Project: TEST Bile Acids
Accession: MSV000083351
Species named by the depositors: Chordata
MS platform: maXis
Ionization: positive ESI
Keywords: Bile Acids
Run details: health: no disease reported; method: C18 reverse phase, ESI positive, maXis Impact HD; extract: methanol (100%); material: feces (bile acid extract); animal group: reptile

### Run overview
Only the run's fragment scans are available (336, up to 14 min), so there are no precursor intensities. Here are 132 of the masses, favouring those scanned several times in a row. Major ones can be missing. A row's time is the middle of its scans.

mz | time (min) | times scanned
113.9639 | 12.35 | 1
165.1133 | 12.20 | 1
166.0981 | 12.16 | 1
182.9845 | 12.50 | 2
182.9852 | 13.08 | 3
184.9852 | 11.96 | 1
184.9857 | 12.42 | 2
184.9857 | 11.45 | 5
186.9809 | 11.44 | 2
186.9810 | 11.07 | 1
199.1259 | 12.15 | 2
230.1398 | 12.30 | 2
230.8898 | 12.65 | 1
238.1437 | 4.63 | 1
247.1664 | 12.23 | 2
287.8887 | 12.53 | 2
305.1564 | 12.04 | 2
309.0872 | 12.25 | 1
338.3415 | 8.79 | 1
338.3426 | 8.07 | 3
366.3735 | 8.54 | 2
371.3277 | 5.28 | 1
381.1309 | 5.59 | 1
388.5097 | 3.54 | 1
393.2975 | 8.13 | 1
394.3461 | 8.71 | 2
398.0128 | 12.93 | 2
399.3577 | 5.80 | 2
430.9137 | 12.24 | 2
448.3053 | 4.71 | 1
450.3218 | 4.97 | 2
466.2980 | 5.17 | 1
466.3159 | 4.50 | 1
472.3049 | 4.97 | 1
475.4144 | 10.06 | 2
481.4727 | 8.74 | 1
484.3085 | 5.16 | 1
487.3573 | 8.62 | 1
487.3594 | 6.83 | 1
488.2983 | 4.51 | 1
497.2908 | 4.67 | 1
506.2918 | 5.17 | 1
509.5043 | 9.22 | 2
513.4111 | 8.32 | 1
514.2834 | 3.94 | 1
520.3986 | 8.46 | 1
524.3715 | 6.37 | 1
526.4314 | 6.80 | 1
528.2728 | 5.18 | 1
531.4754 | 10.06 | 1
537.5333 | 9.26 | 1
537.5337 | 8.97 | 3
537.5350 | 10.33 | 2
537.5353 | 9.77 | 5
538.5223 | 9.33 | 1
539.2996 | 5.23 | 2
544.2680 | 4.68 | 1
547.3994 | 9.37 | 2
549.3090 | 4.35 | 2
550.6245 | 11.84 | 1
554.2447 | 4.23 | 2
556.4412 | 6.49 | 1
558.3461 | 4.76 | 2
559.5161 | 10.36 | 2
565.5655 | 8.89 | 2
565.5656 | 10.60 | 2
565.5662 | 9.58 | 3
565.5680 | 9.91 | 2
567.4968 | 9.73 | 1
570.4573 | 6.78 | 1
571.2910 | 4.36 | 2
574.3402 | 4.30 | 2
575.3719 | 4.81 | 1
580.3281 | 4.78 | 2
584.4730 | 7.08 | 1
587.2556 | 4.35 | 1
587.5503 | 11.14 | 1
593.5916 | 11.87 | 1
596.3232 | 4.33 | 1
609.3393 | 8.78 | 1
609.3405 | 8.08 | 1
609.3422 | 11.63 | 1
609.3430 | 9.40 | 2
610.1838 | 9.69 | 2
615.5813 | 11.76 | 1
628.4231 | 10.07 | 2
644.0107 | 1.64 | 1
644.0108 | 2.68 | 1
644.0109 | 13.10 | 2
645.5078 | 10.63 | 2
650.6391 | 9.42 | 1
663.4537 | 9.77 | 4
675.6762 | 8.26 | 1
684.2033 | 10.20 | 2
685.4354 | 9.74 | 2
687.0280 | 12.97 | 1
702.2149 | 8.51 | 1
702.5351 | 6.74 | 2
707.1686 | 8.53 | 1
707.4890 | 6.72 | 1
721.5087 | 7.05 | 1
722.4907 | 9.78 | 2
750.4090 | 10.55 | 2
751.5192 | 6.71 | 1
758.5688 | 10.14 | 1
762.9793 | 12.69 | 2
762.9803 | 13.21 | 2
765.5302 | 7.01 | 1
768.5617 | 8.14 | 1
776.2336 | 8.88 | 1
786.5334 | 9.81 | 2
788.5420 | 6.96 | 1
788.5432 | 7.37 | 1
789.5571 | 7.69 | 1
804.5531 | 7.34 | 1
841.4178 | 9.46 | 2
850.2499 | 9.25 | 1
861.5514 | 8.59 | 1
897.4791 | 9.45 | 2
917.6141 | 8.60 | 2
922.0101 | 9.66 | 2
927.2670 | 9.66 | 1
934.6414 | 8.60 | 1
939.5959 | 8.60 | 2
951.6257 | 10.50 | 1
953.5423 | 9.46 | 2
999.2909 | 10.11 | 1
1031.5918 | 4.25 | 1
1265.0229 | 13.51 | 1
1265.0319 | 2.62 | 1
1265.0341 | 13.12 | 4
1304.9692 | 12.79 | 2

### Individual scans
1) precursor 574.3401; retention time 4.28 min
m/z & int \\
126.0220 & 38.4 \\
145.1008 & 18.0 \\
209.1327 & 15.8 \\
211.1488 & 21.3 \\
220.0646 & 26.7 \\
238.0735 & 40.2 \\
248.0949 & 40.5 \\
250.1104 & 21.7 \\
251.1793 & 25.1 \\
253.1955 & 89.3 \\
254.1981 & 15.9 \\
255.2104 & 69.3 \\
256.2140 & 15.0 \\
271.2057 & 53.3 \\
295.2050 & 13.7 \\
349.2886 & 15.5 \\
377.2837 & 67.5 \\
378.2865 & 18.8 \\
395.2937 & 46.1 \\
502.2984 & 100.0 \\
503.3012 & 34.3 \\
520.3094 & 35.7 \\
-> Likely CC(CCC(O)C(C)C(=O)NCCS(=O)(=O)O)C1CCC2C3C(O)CC4CC(O)CCC4(C)C3CC(O)C12C or a close isomer (C29H51NO8S, [M+H]+). Class: Steroids and steroid derivatives.
Assigned peaks:
  m/z 520.3094 C29H46NO5S+ (loss of 3 H2O)
  m/z 502.2984 C29H44NO4S+
  m/z 395.2937 C27H39O2+
  m/z 377.2837 C27H37O+
  m/z 349.2886 C26H37+
  m/z 295.2050 C21H27O+
  m/z 271.2057 C19H27O+
  m/z 255.2104 C19H27+
  m/z 253.1955 C19H25+
  m/z 251.1793 C19H23+
  m/z 250.1104 C10H20NO4S+
  m/z 248.0949 C10H18NO4S+
  m/z 238.0735 C8H16NO5S+
  m/z 209.1327 C16H17+
  m/z 145.1008 C11H13+
  m/z 126.0220 C2H8NO3S+

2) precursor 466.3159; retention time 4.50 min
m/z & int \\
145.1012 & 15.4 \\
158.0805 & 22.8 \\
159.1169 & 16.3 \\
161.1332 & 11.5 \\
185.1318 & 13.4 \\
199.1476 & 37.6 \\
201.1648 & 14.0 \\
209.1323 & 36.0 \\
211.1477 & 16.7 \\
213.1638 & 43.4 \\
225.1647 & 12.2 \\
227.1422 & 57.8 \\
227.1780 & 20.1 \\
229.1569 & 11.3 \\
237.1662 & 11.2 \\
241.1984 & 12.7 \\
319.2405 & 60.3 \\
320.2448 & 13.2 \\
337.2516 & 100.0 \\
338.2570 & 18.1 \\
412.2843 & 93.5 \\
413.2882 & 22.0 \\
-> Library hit: glycocholic acid; C26H43NO6; [M+H]+; CC(CCC(=O)NCC(=O)O)C1CCC2C3C(O)CC4CC(O)CCC4(C)C3CC(O)C12C. (Lipids and lipid-like molecules > Steroids and steroid derivatives).
Assigned peaks:
  m/z 412.2843 C26H38NO3+ (loss of 3 H2O)
  m/z 337.2516 C24H33O+
  m/z 319.2405 C24H31+
  m/z 227.1780 C17H23+
  m/z 227.1422 C16H19O+
  m/z 213.1638 C16H21+
  m/z 211.1477 C16H19+
  m/z 209.1323 C16H17+
  m/z 199.1476 C15H19+
  m/z 185.1318 C14H17+
  m/z 159.1169 C12H15+
  m/z 158.0805 C7H12NO3+ from *C(C)CCC(=O)NCC(=O)O
  m/z 145.1012 C11H13+

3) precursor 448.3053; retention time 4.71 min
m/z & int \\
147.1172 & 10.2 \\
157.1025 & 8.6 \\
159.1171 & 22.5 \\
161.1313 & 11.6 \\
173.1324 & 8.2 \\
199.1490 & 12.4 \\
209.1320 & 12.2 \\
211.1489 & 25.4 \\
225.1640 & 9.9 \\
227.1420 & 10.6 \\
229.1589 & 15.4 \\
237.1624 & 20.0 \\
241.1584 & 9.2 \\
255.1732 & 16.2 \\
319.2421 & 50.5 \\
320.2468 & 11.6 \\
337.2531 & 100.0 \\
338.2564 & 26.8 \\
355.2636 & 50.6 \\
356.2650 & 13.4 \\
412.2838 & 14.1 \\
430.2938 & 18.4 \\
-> Tentatively 7-oxo-glycolithocholate, CC(CCC(=O)NCC(=O)O)C1CCC2C3C(=O)CC4CC(O)CCC4(C)C3CCC12C (C26H41NO5, [M+H]+). Class: Steroids and steroid derivatives.
Assigned peaks:
  m/z 430.2938 C26H40NO4+ (loss of H2O)
  m/z 412.2838 C26H38NO3+ (loss of 2 H2O)
  m/z 355.2636 C24H35O2+ (loss of C2H7NO3)
  m/z 337.2531 C24H33O+
  m/z 319.2421 C24H31+
  m/z 255.1732 C18H23O+
  m/z 241.1584 C17H21O+
  m/z 237.1624 C18H21+
  m/z 229.1589 C16H21O+
  m/z 227.1420 C16H19O+
  m/z 225.1640 C17H21+
  m/z 209.1320 C16H17+
  m/z 173.1324 C13H17+
  m/z 161.1313 C12H17+
  m/z 159.1171 C12H15+
  m/z 147.1172 C11H15+
Possible structures for C26H41NO5 [M+H]+ (probability):
  7-oxo-glycolithocholate, CC(CCC(=O)NCC(=O)O)C1CCC2C3C(=O)CC4CC(O)CCC4(C)C3CCC12C (0.55)
  other (0.45)

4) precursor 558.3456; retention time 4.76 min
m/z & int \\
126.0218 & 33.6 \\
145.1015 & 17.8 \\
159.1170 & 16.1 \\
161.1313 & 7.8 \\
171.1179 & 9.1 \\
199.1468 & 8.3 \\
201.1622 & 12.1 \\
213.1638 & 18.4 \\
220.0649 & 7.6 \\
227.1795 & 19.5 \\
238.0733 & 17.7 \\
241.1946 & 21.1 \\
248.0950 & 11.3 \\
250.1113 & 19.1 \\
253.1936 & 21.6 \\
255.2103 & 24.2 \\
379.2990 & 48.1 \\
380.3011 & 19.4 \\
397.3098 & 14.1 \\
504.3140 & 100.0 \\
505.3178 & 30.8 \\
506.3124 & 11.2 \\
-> Tentatively CC(CCCC(C)C1CCC2C3C(O)CC4CC(O)CCC4(C)C3CC(O)C12C)C(=O)NCCS(=O)(=O)O or a related isomer (C29H51NO7S, [M+H]+). Class: Steroids and steroid derivatives.
Assigned peaks:
  m/z 506.3124 C25H48NO7S+ (loss of C4H4)
  m/z 504.3140 C29H46NO4S+ (loss of 3 H2O)
  m/z 397.3098 C27H41O2+
  m/z 379.2990 C27H39O+
  m/z 255.2103 C19H27+
  m/z 250.1113 C10H20NO4S+
  m/z 248.0950 C10H18NO4S+
  m/z 241.1946 C18H25+
  m/z 238.0733 C8H16NO5S+
  m/z 227.1795 C17H23+
  m/z 213.1638 C16H21+
  m/z 161.1313 C12H17+
  m/z 159.1170 C12H15+
  m/z 145.1015 C11H13+
  m/z 126.0218 C2H8NO3S+
Possible structures for C29H51NO7S [M+H]+ (probability):
  CC(CCCC(C)C1CCC2C3C(O)CC4CC(O)CCC4(C)C3CC(O)C12C)C(=O)NCCS(=O)(=O)O (0.25)
  other (0.75)

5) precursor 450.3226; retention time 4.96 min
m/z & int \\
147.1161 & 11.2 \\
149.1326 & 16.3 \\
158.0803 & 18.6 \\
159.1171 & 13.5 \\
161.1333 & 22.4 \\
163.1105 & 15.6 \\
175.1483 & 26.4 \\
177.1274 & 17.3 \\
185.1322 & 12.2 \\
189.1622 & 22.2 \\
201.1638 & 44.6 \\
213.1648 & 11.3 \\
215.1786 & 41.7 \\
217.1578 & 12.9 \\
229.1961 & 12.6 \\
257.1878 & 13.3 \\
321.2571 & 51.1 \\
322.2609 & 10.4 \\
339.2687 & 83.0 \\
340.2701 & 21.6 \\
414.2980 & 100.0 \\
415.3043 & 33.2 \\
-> [M+H]+ of C26H43NO5, probably Glycoursodeoxycholic acid, CC(CCC(=O)NCC(=O)O)C1CCC2C3C(O)CC4CC(O)CCC4(C)C3CCC12C. Class: Steroids and steroid derivatives.
Assigned peaks:
  m/z 414.2980 C26H40NO3+ (loss of 2 H2O)
  m/z 339.2687 C24H35O+
  m/z 321.2571 C24H33+
  m/z 217.1578 C15H21O+
  m/z 215.1786 C16H23+
  m/z 201.1638 C15H21+
  m/z 185.1322 C14H17+
  m/z 177.1274 C12H17O+
  m/z 175.1483 C13H19+
  m/z 163.1105 C11H15O+
  m/z 159.1171 C12H15+
  m/z 158.0803 C7H12NO3+ from *C(C)CCC(=O)NCC(=O)O
  m/z 149.1326 C11H17+
  m/z 147.1161 C11H15+
Possible structures for C26H43NO5 [M+H]+ (probability):
  Glycoursodeoxycholic acid, CC(CCC(=O)NCC(=O)O)C1CCC2C3C(O)CC4CC(O)CCC4(C)C3CCC12C (0.83)
  glycodeoxycholic acid, CC(CCC(=O)NCC(=O)O)C1CCC2C3CCC4CC(O)CCC4(C)C3CC(O)C12C (0.03)
  other (0.14)

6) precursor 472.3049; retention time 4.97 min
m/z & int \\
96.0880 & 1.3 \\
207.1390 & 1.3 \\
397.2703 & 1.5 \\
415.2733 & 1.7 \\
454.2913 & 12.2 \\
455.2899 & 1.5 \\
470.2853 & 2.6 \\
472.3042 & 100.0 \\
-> Comes out with scan 5, and the two masses fit one molecule, C26H43NO5, as [M+H]+ there and [M+Na]+ here. Going by this scan only: Tentatively glycodeoxycholic acid, CC(CCC(=O)NCC(=O)O)C1CCC2C3CCC4CC(O)CCC4(C)C3CC(O)C12C or a related isomer (C26H43NO5, [M+Na]+). Class: Steroids and steroid derivatives. This scan alone may not settle the call.
Assigned peaks:
  m/z 472.3042 C26H43NNaO5+ (precursor)
  m/z 454.2913 C26H41NNaO4+ (loss of H2O)
  m/z 397.2703 C24H38NaO3+ (loss of C2H5NO2)
Possible structures for C26H43NO5 [M+Na]+ (probability):
  glycodeoxycholic acid, CC(CCC(=O)NCC(=O)O)C1CCC2C3CCC4CC(O)CCC4(C)C3CC(O)C12C (0.18)
  Glycohyodeoxycholic acid, CC(CCC(=O)NCC(=O)O)C1CCC2C3CC(O)C4CC(O)CCC4(C)C3CCC12C (0.06)
  other (0.76)

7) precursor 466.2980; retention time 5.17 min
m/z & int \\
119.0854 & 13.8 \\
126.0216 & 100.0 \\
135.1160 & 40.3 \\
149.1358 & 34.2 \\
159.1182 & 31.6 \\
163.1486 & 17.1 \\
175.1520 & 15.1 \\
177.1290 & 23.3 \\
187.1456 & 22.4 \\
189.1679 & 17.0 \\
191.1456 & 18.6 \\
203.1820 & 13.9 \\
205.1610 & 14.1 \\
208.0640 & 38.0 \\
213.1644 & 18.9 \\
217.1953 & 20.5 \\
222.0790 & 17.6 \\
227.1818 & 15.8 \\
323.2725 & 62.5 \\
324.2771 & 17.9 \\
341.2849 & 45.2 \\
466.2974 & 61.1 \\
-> Taurolithocholic acid, CC(CCC(=O)NCCS(=O)(=O)O)C1CCC2C3CCC4CC(O)CCC4(C)C3CCC12C or a close isomer (C26H45NO5S, [M+H-H2O]+). Class: Steroids and steroid derivatives.
Assigned peaks:
  m/z 466.2974 C26H44NO4S+ (precursor)
  m/z 323.2725 C24H35+
  m/z 227.1818 C14H27S+
  m/z 222.0790 C8H16NO4S+
  m/z 217.1953 C16H25+
  m/z 213.1644 C16H21+
  m/z 208.0640 C7H14NO4S+
  m/z 205.1610 C11H25OS+
  m/z 203.1820 C12H27S+
  m/z 191.1456 C10H23OS+
  m/z 175.1520 C10H23S+
  m/z 163.1486 C12H19+
  m/z 135.1160 C10H15+
  m/z 126.0216 C2H8NO3S+
  m/z 119.0854 C9H11+
Possible structures for C26H45NO5S [M+H-H2O]+ (probability):
  Taurolithocholic acid, CC(CCC(=O)NCCS(=O)(=O)O)C1CCC2C3CCC4CC(O)CCC4(C)C3CCC12C (0.40)
  other (0.60)

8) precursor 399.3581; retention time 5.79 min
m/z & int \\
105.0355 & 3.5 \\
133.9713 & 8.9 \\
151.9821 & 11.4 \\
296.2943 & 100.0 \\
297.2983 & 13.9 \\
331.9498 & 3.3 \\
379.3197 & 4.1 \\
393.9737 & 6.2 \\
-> Likely pendecamaine, CCCCCCCCCCCCCCCC(=O)NCCC[N+](C)(C)CC(=O)[O-] or a close isomer (C23H46N2O3, [M+H]+).
Assigned peaks:
  m/z 296.2943 C19H38NO+

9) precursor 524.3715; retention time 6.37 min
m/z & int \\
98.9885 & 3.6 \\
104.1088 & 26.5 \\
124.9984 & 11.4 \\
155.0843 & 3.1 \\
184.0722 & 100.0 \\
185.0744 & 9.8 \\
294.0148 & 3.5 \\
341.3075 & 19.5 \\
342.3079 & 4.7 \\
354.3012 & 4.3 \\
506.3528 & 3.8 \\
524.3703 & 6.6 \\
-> LPC 18:0, C26H54NO7P, [M+H]+ (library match). Branching and the place of the chain on the backbone are not determined. Class: lysophosphatidylcholine.
Assigned peaks:
  m/z 524.3703 C26H55NO7P+ (precursor)
  m/z 341.3075 C24H39N+•
  m/z 184.0722 C5H15NO4P+

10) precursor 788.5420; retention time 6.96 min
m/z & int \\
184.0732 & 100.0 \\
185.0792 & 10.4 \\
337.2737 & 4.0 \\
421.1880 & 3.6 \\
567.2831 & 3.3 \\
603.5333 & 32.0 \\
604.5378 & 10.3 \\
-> PS 36:2, C42H78NO10P, [M+H]+; phosphatidylserine by its class-specific fragments.
Assigned peaks:
  m/z 603.5333 C39H71O4+
  m/z 337.2737 C21H37O3+

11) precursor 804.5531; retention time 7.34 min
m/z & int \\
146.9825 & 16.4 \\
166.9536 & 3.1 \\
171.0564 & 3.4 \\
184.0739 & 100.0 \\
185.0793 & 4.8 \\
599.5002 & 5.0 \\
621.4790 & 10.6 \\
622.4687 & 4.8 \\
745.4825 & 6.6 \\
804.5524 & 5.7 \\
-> [M+H]+ of PC 38:7, C46H78NO8P.
Assigned peaks:
  m/z 804.5524 C46H79NO8P+ (precursor)
  m/z 599.5002 C39H67O4+
  m/z 184.0739 C5H15NO4P+

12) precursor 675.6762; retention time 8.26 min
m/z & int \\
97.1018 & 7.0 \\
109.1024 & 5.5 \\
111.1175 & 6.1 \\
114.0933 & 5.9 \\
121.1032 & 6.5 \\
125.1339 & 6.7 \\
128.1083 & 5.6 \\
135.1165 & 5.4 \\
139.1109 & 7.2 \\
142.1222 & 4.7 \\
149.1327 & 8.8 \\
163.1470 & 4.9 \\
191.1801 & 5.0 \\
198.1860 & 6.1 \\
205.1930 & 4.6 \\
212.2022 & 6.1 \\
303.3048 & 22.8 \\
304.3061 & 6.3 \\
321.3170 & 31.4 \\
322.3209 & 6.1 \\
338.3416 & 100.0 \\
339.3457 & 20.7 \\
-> A weak lead: FA 22:1 amide, C22H43NO, [2M+H]+. This ion alone may not settle the call.
Assigned peaks:
  m/z 338.3416 C22H44NO+
  m/z 303.3048 C22H39+
  m/z 191.1801 C14H23+
  m/z 163.1470 C12H19+
  m/z 149.1327 C11H17+
  m/z 142.1222 C8H16NO+
  m/z 139.1109 C9H15O+
  m/z 135.1165 C10H15+
  m/z 111.1175 C8H15+
  m/z 97.1018 C7H13+

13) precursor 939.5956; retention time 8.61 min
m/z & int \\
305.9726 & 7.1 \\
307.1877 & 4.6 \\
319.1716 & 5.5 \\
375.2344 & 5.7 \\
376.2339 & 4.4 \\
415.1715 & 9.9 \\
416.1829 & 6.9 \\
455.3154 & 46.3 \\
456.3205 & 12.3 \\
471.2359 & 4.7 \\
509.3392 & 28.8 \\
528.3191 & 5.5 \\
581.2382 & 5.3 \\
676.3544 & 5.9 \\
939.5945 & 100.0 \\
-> Tentatively CC(C)(C)c1cc(CCC(=O)OCC(CO)(COC(=O)CCc2cc(C(C)(C)C)c(O)c(C(C)(C)C)c2)COC(=O)CCc2cc(C(C)(C)C)c(O)c(C(C)(C)C)c2)cc(C(C)(C)C)c1O (C56H84O10, [M+Na]+). This ion alone may not settle the call.
Assigned peaks:
  m/z 939.5945 C56H84NaO10+ (precursor)
  m/z 676.3544 C38H53NaO9+•
  m/z 581.2382 C32H37O10+
  m/z 528.3191 C33H45NaO4+•
  m/z 455.3154 C29H43O4+
  m/z 416.1829 C23H28O7+•
  m/z 415.1715 C21H28NaO7+
  m/z 375.2344 C17H36NaO7+
  m/z 319.1716 C13H28NaO7+
  m/z 307.1877 C16H28NaO4+

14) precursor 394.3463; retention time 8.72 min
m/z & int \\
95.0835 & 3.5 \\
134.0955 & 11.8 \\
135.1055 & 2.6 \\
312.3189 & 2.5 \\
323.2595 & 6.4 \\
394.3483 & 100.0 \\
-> Tentatively DODPA, CC(C)(C)CC(C)(C)c1ccc(Nc2ccc(C(C)(C)CC(C)(C)C)cc2)cc1 (C28H43N, [M+H]+). Class: Benzene and substituted derivatives.
Assigned peaks:
  m/z 394.3483 C28H44N+ (precursor)
  m/z 323.2595 C23H33N+•
  m/z 134.0955 C9H12N+
Possible structures for C28H43N [M+H]+ (probability):
  DODPA, CC(C)(C)CC(C)(C)c1ccc(Nc2ccc(C(C)(C)CC(C)(C)C)cc2)cc1 (0.65)
  CCCCCC(C)(C)c1ccc(Nc2ccccc2C(C)(C)CCCCC)cc1 (0.04)
  CCCCCC(C)(C)c1cccc(Nc2cccc(C(C)(C)CCCCC)c2)c1 (0.04)
  CCCCCC(C)(C)c1ccc(Nc2ccc(C(C)(C)CCCCC)cc2)cc1 (0.03)
  other (0.24)

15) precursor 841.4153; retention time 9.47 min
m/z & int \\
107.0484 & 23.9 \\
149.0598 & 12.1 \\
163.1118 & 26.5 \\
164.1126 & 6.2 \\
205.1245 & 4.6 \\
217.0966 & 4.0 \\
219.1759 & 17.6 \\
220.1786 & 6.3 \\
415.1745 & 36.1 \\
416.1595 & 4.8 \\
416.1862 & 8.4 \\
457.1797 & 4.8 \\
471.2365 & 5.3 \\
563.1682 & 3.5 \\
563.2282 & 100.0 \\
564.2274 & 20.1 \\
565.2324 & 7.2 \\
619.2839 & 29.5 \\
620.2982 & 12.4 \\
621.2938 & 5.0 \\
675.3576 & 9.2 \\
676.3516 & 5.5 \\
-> Tentatively CC(C)(C)c1cc(CCC(=O)OCC(COC(=O)CCc2ccc(O)cc2)(COC(=O)CCc2ccc(O)cc2)COC(=O)CCc2ccc(O)cc2)cc(C(C)(C)C)c1O (C49H60O12, [M+H]+). Class: Carboxylic acids and derivatives.
Assigned peaks:
  m/z 620.2982 C36H44O9+•
  m/z 563.2282 C32H35O9+
  m/z 471.2365 C27H35O7+
  m/z 457.1797 C32H25O3+
  m/z 415.1745 C23H27O7+
  m/z 163.1118 C11H15O+
  m/z 149.0598 C9H9O2+
  m/z 107.0484 C7H7O+
Possible structures for C49H60O12 [M+H]+ (probability):
  CC(C)(C)c1cc(CCC(=O)OCC(COC(=O)CCc2ccc(O)cc2)(COC(=O)CCc2ccc(O)cc2)COC(=O)CCc2ccc(O)cc2)cc(C(C)(C)C)c1O (0.64)
  other (0.36)

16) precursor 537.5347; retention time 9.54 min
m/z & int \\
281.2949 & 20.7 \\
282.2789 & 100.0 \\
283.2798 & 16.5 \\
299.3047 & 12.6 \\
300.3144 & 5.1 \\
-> Likely formula C34H68N2O2 ([M+H]+, ion C34H69N2O2+). Class: Fatty Acyls.
Assigned peaks:
  m/z 299.3047 C18H39N2O+
  m/z 282.2789 C18H36NO+
  m/z 281.2949 C18H37N2+
Possible structures for C34H68N2O2 [M+H]+ (probability):
  N-[2-(hexadecanoylamino)ethyl]hexadecanamide, CCCCCCCCCCCCCCCC(=O)NCCNC(=O)CCCCCCCCCCCCCCC (0.63)
  other (0.37)

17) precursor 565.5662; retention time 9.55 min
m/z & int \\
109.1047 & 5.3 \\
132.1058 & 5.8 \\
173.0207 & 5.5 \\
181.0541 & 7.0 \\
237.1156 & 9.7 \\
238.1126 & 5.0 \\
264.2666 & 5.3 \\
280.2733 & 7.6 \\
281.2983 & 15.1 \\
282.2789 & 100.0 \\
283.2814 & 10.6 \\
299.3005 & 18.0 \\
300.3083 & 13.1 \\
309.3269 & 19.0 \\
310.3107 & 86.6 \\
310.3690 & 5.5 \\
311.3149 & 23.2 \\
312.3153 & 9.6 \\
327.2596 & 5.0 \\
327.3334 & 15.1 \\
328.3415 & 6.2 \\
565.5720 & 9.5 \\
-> Likely N-[2-(hexadecanoylamino)ethyl]octadecanamide, CCCCCCCCCCCCCCCCCC(=O)NCCNC(=O)CCCCCCCCCCCCCCC or a close isomer (C36H72N2O2, [M+H]+). Class: Fatty Acyls. This scan alone may not settle the call.
Assigned peaks:
  m/z 565.5720 C36H73N2O2+ (precursor)
  m/z 310.3107 C20H40NO+
  m/z 309.3269 C20H41N2+
  m/z 282.2789 C18H36NO+

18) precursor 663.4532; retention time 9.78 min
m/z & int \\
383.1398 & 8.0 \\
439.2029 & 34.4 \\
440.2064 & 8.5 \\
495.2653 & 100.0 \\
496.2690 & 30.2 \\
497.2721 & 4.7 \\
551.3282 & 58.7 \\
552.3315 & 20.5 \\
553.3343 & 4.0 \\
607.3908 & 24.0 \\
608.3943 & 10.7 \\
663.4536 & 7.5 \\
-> Putatively Tris(2,4-di-tert-butylphenyl)phosphate (C42H63O4P, [M+H]+): CC(C)(C)c1ccc(OP(=O)(Oc2ccc(C(C)(C)C)cc2C(C)(C)C)Oc2ccc(C(C)(C)C)cc2C(C)(C)C)c(C(C)(C)C)c1 A positional isomer or stereoisomer could give the same spectrum. Compound class: Organic acids and derivatives / Organic phosphoric acids and derivatives.
Assigned peaks:
  m/z 663.4536 C42H64O4P+ (precursor)
  m/z 607.3908 C38H56O4P+ (loss of C4H8)
  m/z 551.3282 C34H48O4P+
  m/z 495.2653 C30H40O4P+
  m/z 439.2029 C26H32O4P+
  m/z 383.1398 C22H24O4P+

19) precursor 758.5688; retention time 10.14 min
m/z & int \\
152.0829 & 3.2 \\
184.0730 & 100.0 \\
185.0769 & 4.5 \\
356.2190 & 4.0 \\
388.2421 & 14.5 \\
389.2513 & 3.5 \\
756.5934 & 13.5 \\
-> Fragments are those of a phosphatidylcholine. Mass fits PC 34:2, C42H80NO8P, as [M+H]+. Sum composition; the individual chains are not resolved.
Assigned peaks:
  m/z 356.2190 C15H35NO6P+
  m/z 184.0730 C5H15NO4P+

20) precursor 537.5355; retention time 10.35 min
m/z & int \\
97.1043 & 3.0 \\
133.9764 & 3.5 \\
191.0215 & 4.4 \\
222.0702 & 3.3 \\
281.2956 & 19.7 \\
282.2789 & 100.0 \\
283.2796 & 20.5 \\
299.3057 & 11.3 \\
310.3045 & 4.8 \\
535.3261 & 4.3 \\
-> Tentatively N-[2-(hexadecanoylamino)ethyl]hexadecanamide, CCCCCCCCCCCCCCCC(=O)NCCNC(=O)CCCCCCCCCCCCCCC or a related isomer (C34H68N2O2, [M+H]+). Class: Fatty Acyls. This scan alone may not settle the call.
Assigned peaks:
  m/z 299.3057 C18H39N2O+
  m/z 282.2789 C18H36NO+
  m/z 281.2956 C18H37N2+

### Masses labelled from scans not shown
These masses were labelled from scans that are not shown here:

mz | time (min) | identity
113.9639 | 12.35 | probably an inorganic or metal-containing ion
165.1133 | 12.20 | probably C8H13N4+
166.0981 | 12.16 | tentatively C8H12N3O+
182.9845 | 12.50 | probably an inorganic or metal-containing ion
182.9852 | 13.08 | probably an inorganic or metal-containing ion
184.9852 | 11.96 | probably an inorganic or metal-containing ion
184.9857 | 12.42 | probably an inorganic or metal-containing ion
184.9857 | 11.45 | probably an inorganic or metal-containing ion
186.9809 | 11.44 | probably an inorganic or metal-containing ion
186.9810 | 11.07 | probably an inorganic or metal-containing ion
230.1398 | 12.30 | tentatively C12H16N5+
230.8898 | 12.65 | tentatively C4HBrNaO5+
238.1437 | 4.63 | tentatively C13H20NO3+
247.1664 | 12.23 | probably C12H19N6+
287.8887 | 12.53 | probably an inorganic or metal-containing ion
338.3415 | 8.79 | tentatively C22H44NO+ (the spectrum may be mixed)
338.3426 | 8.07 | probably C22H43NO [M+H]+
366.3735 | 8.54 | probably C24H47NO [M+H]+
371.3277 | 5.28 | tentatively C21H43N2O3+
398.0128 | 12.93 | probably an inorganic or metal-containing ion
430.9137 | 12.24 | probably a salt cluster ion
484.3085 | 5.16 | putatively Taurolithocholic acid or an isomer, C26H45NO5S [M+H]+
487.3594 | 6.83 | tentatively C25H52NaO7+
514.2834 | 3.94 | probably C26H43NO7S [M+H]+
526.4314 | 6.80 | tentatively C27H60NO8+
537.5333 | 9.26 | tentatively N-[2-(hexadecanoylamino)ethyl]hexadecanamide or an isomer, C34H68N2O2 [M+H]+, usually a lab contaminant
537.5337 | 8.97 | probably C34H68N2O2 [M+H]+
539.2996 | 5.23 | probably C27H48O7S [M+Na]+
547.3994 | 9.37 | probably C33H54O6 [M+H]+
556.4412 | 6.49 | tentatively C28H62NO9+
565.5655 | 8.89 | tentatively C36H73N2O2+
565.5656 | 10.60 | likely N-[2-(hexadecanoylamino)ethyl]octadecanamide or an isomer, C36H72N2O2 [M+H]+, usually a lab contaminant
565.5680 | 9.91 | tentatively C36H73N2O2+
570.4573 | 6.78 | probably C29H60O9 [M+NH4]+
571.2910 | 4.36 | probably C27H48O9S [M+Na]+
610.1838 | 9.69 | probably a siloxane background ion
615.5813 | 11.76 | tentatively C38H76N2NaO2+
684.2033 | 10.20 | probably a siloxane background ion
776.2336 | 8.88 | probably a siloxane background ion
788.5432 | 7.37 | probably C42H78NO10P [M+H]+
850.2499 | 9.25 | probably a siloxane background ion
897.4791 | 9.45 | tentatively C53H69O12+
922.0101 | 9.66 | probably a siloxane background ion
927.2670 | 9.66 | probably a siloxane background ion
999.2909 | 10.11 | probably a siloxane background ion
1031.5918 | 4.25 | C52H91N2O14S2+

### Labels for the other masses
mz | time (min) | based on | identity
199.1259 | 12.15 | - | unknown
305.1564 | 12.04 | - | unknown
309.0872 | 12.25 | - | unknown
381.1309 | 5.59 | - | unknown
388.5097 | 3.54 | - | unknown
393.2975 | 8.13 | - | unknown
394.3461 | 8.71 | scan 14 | tentatively DODPA, C28H43N [M+H]+, usually a lab contaminant
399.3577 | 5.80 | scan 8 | likely pendecamaine or an isomer, C23H46N2O3 [M+H]+, usually a lab contaminant
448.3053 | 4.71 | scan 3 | tentatively 7-oxo-glycolithocholate, C26H41NO5 [M+H]+
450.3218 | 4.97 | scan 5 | likely Glycoursodeoxycholic acid, C26H43NO5 [M+H]+
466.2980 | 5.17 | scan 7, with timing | probably [M+H-H2O]+ of the molecule that gives 484.3085 (putatively Taurolithocholic acid or an isomer)
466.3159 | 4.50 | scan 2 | putatively glycocholic acid, C26H43NO6 [M+H]+
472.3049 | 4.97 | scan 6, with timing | tentatively glycodeoxycholic acid or an isomer, C26H43NO5 [M+Na]+, though it may just be [M+Na]+ of the molecule that gives 450.3218 (likely Glycoursodeoxycholic acid)
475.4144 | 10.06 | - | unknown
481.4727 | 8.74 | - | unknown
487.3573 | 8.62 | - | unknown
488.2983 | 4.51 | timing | probably [M+Na]+ of the molecule that gives 466.3159 (putatively glycocholic acid)
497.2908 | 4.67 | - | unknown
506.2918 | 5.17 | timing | probably [M+Na]+ of the molecule that gives 484.3085 (putatively Taurolithocholic acid or an isomer)
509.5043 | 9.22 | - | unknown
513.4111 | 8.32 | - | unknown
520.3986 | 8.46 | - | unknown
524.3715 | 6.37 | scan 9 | putatively LPC 18:0, C26H54NO7P [M+H]+
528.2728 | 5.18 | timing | probably [M+2Na-H]+ of the molecule that gives 484.3085 (putatively Taurolithocholic acid or an isomer)
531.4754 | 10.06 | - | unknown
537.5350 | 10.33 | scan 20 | tentatively N-[2-(hexadecanoylamino)ethyl]hexadecanamide or an isomer, C34H68N2O2 [M+H]+, usually a lab contaminant
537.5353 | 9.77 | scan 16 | probably C34H68N2O2 [M+H]+
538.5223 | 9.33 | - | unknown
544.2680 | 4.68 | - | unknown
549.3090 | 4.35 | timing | probably [M+H]+ of the molecule that gives 571.2910 (C27H48O9S)
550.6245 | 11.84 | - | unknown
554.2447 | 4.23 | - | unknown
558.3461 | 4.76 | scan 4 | tentatively CC(CCCC(C)C1CCC2C3C(O)CC4CC(O)CCC4(C)C3CC(O)C12C)C(=O)NCCS(=O)(=O)O or an isomer, C29H51NO7S [M+H]+
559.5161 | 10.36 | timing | probably [M+Na]+ of the molecule that gives 537.5350 (tentatively N-[2-(hexadecanoylamino)ethyl]hexadecanamide or an isomer), usually a lab contaminant
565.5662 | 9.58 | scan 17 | likely N-[2-(hexadecanoylamino)ethyl]octadecanamide or an isomer, C36H72N2O2 [M+H]+, usually a lab contaminant
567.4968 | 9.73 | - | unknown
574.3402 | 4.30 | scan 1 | likely CC(CCC(O)C(C)C(=O)NCCS(=O)(=O)O)C1CCC2C3C(O)CC4CC(O)CCC4(C)C3CC(O)C12C or an isomer, C29H51NO8S [M+H]+
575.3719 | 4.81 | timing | probably [M+NH4]+ of the molecule that gives 558.3461 (C29H51NO7S)
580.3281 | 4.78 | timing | probably [M+Na]+ of the molecule that gives 558.3461 (C29H51NO7S)
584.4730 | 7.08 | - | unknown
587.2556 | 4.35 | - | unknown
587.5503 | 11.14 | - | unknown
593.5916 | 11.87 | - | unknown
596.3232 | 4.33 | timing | probably [M+Na]+ of the molecule that gives 574.3402 (C29H51NO8S)
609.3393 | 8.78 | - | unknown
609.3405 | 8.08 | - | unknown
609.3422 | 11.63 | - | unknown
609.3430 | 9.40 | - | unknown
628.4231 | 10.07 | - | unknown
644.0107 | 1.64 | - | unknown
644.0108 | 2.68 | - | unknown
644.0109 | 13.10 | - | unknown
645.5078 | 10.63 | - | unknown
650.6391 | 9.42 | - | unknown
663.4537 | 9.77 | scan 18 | putatively Tris(2,4-di-tert-butylphenyl)phosphate, C42H63O4P [M+H]+, usually a lab contaminant
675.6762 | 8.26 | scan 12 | tentatively FA 22:1 amide, C22H43NO [2M+H]+, usually a lab contaminant
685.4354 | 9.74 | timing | probably [M+Na]+ of the molecule that gives 663.4537 (putatively Tris(2,4-di-tert-butylphenyl)phosphate), usually a lab contaminant
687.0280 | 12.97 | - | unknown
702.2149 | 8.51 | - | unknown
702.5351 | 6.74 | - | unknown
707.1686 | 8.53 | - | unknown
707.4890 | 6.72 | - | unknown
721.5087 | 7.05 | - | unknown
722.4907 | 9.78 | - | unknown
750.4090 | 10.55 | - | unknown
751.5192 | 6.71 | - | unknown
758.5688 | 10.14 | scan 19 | PC 34:2, C42H80NO8P [M+H]+
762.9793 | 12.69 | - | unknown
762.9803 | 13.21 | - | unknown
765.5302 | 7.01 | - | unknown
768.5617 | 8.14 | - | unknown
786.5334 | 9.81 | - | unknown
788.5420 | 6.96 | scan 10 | PS 36:2, C42H78NO10P [M+H]+
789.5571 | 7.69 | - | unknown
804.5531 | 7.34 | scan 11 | PC 38:7, C46H78NO8P [M+H]+
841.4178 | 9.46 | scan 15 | tentatively CC(C)(C)c1cc(CCC(=O)OCC(COC(=O)CCc2ccc(O)cc2)(COC(=O)CCc2ccc(O)cc2)COC(=O)CCc2ccc(O)cc2)cc(C(C)(C)C)c1O, C49H60O12 [M+H]+, usually a lab contaminant
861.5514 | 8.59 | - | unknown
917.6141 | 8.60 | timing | probably [M+H]+ of the molecule that gives 939.5959 (C56H84O10), usually a lab contaminant
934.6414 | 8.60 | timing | probably [M+NH4]+ of the molecule that gives 939.5959 (C56H84O10), usually a lab contaminant
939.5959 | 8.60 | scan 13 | tentatively CC(C)(C)c1cc(CCC(=O)OCC(CO)(COC(=O)CCc2cc(C(C)(C)C)c(O)c(C(C)(C)C)c2)COC(=O)CCc2cc(C(C)(C)C)c(O)c(C(C)(C)C)c2)cc(C(C)(C)C)c1O, C56H84O10 [M+Na]+, usually a lab contaminant
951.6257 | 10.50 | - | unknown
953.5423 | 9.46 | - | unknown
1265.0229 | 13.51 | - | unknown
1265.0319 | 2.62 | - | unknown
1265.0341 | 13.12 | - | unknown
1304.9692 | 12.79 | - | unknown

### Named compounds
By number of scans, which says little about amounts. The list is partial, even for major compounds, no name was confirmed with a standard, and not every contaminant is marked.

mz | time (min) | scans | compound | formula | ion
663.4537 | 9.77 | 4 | putatively Tris(2,4-di-tert-butylphenyl)phosphate, usually a lab contaminant | C42H63O4P | [M+H]+
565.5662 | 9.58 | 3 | likely N-[2-(hexadecanoylamino)ethyl]octadecanamide or an isomer, usually a lab contaminant | C36H72N2O2 | [M+H]+
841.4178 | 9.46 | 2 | tentatively CC(C)(C)c1cc(CCC(=O)OCC(COC(=O)CCc2ccc(O)cc2)(COC(=O)CCc2ccc(O)cc2)COC(=O)CCc2ccc(O)cc2)cc(C(C)(C)C)c1O, usually a lab contaminant | C49H60O12 | [M+H]+
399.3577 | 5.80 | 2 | likely pendecamaine or an isomer, usually a lab contaminant | C23H46N2O3 | [M+H]+
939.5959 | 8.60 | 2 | tentatively CC(C)(C)c1cc(CCC(=O)OCC(CO)(COC(=O)CCc2cc(C(C)(C)C)c(O)c(C(C)(C)C)c2)COC(=O)CCc2cc(C(C)(C)C)c(O)c(C(C)(C)C)c2)cc(C(C)(C)C)c1O, usually a lab contaminant | C56H84O10 | [M+Na]+
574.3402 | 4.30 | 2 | likely CC(CCC(O)C(C)C(=O)NCCS(=O)(=O)O)C1CCC2C3C(O)CC4CC(O)CCC4(C)C3CC(O)C12C or an isomer | C29H51NO8S | [M+H]+
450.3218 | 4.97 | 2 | likely Glycoursodeoxycholic acid | C26H43NO5 | [M+H]+
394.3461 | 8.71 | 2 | tentatively DODPA, usually a lab contaminant | C28H43N | [M+H]+
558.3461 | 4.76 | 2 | tentatively CC(CCCC(C)C1CCC2C3C(O)CC4CC(O)CCC4(C)C3CC(O)C12C)C(=O)NCCS(=O)(=O)O or an isomer | C29H51NO7S | [M+H]+
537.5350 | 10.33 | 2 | tentatively N-[2-(hexadecanoylamino)ethyl]hexadecanamide or an isomer, usually a lab contaminant | C34H68N2O2 | [M+H]+
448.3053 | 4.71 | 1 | tentatively 7-oxo-glycolithocholate | C26H41NO5 | [M+H]+
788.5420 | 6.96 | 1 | PS 36:2 | C42H78NO10P | [M+H]+
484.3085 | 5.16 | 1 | putatively Taurolithocholic acid or an isomer | C26H45NO5S | [M+H]+
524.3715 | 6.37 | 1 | putatively LPC 18:0 | C26H54NO7P | [M+H]+
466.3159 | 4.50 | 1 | putatively glycocholic acid | C26H43NO6 | [M+H]+
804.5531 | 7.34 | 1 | PC 38:7 | C46H78NO8P | [M+H]+
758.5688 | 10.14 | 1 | PC 34:2 | C42H80NO8P | [M+H]+
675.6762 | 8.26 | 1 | tentatively FA 22:1 amide, usually a lab contaminant | C22H43NO | [2M+H]+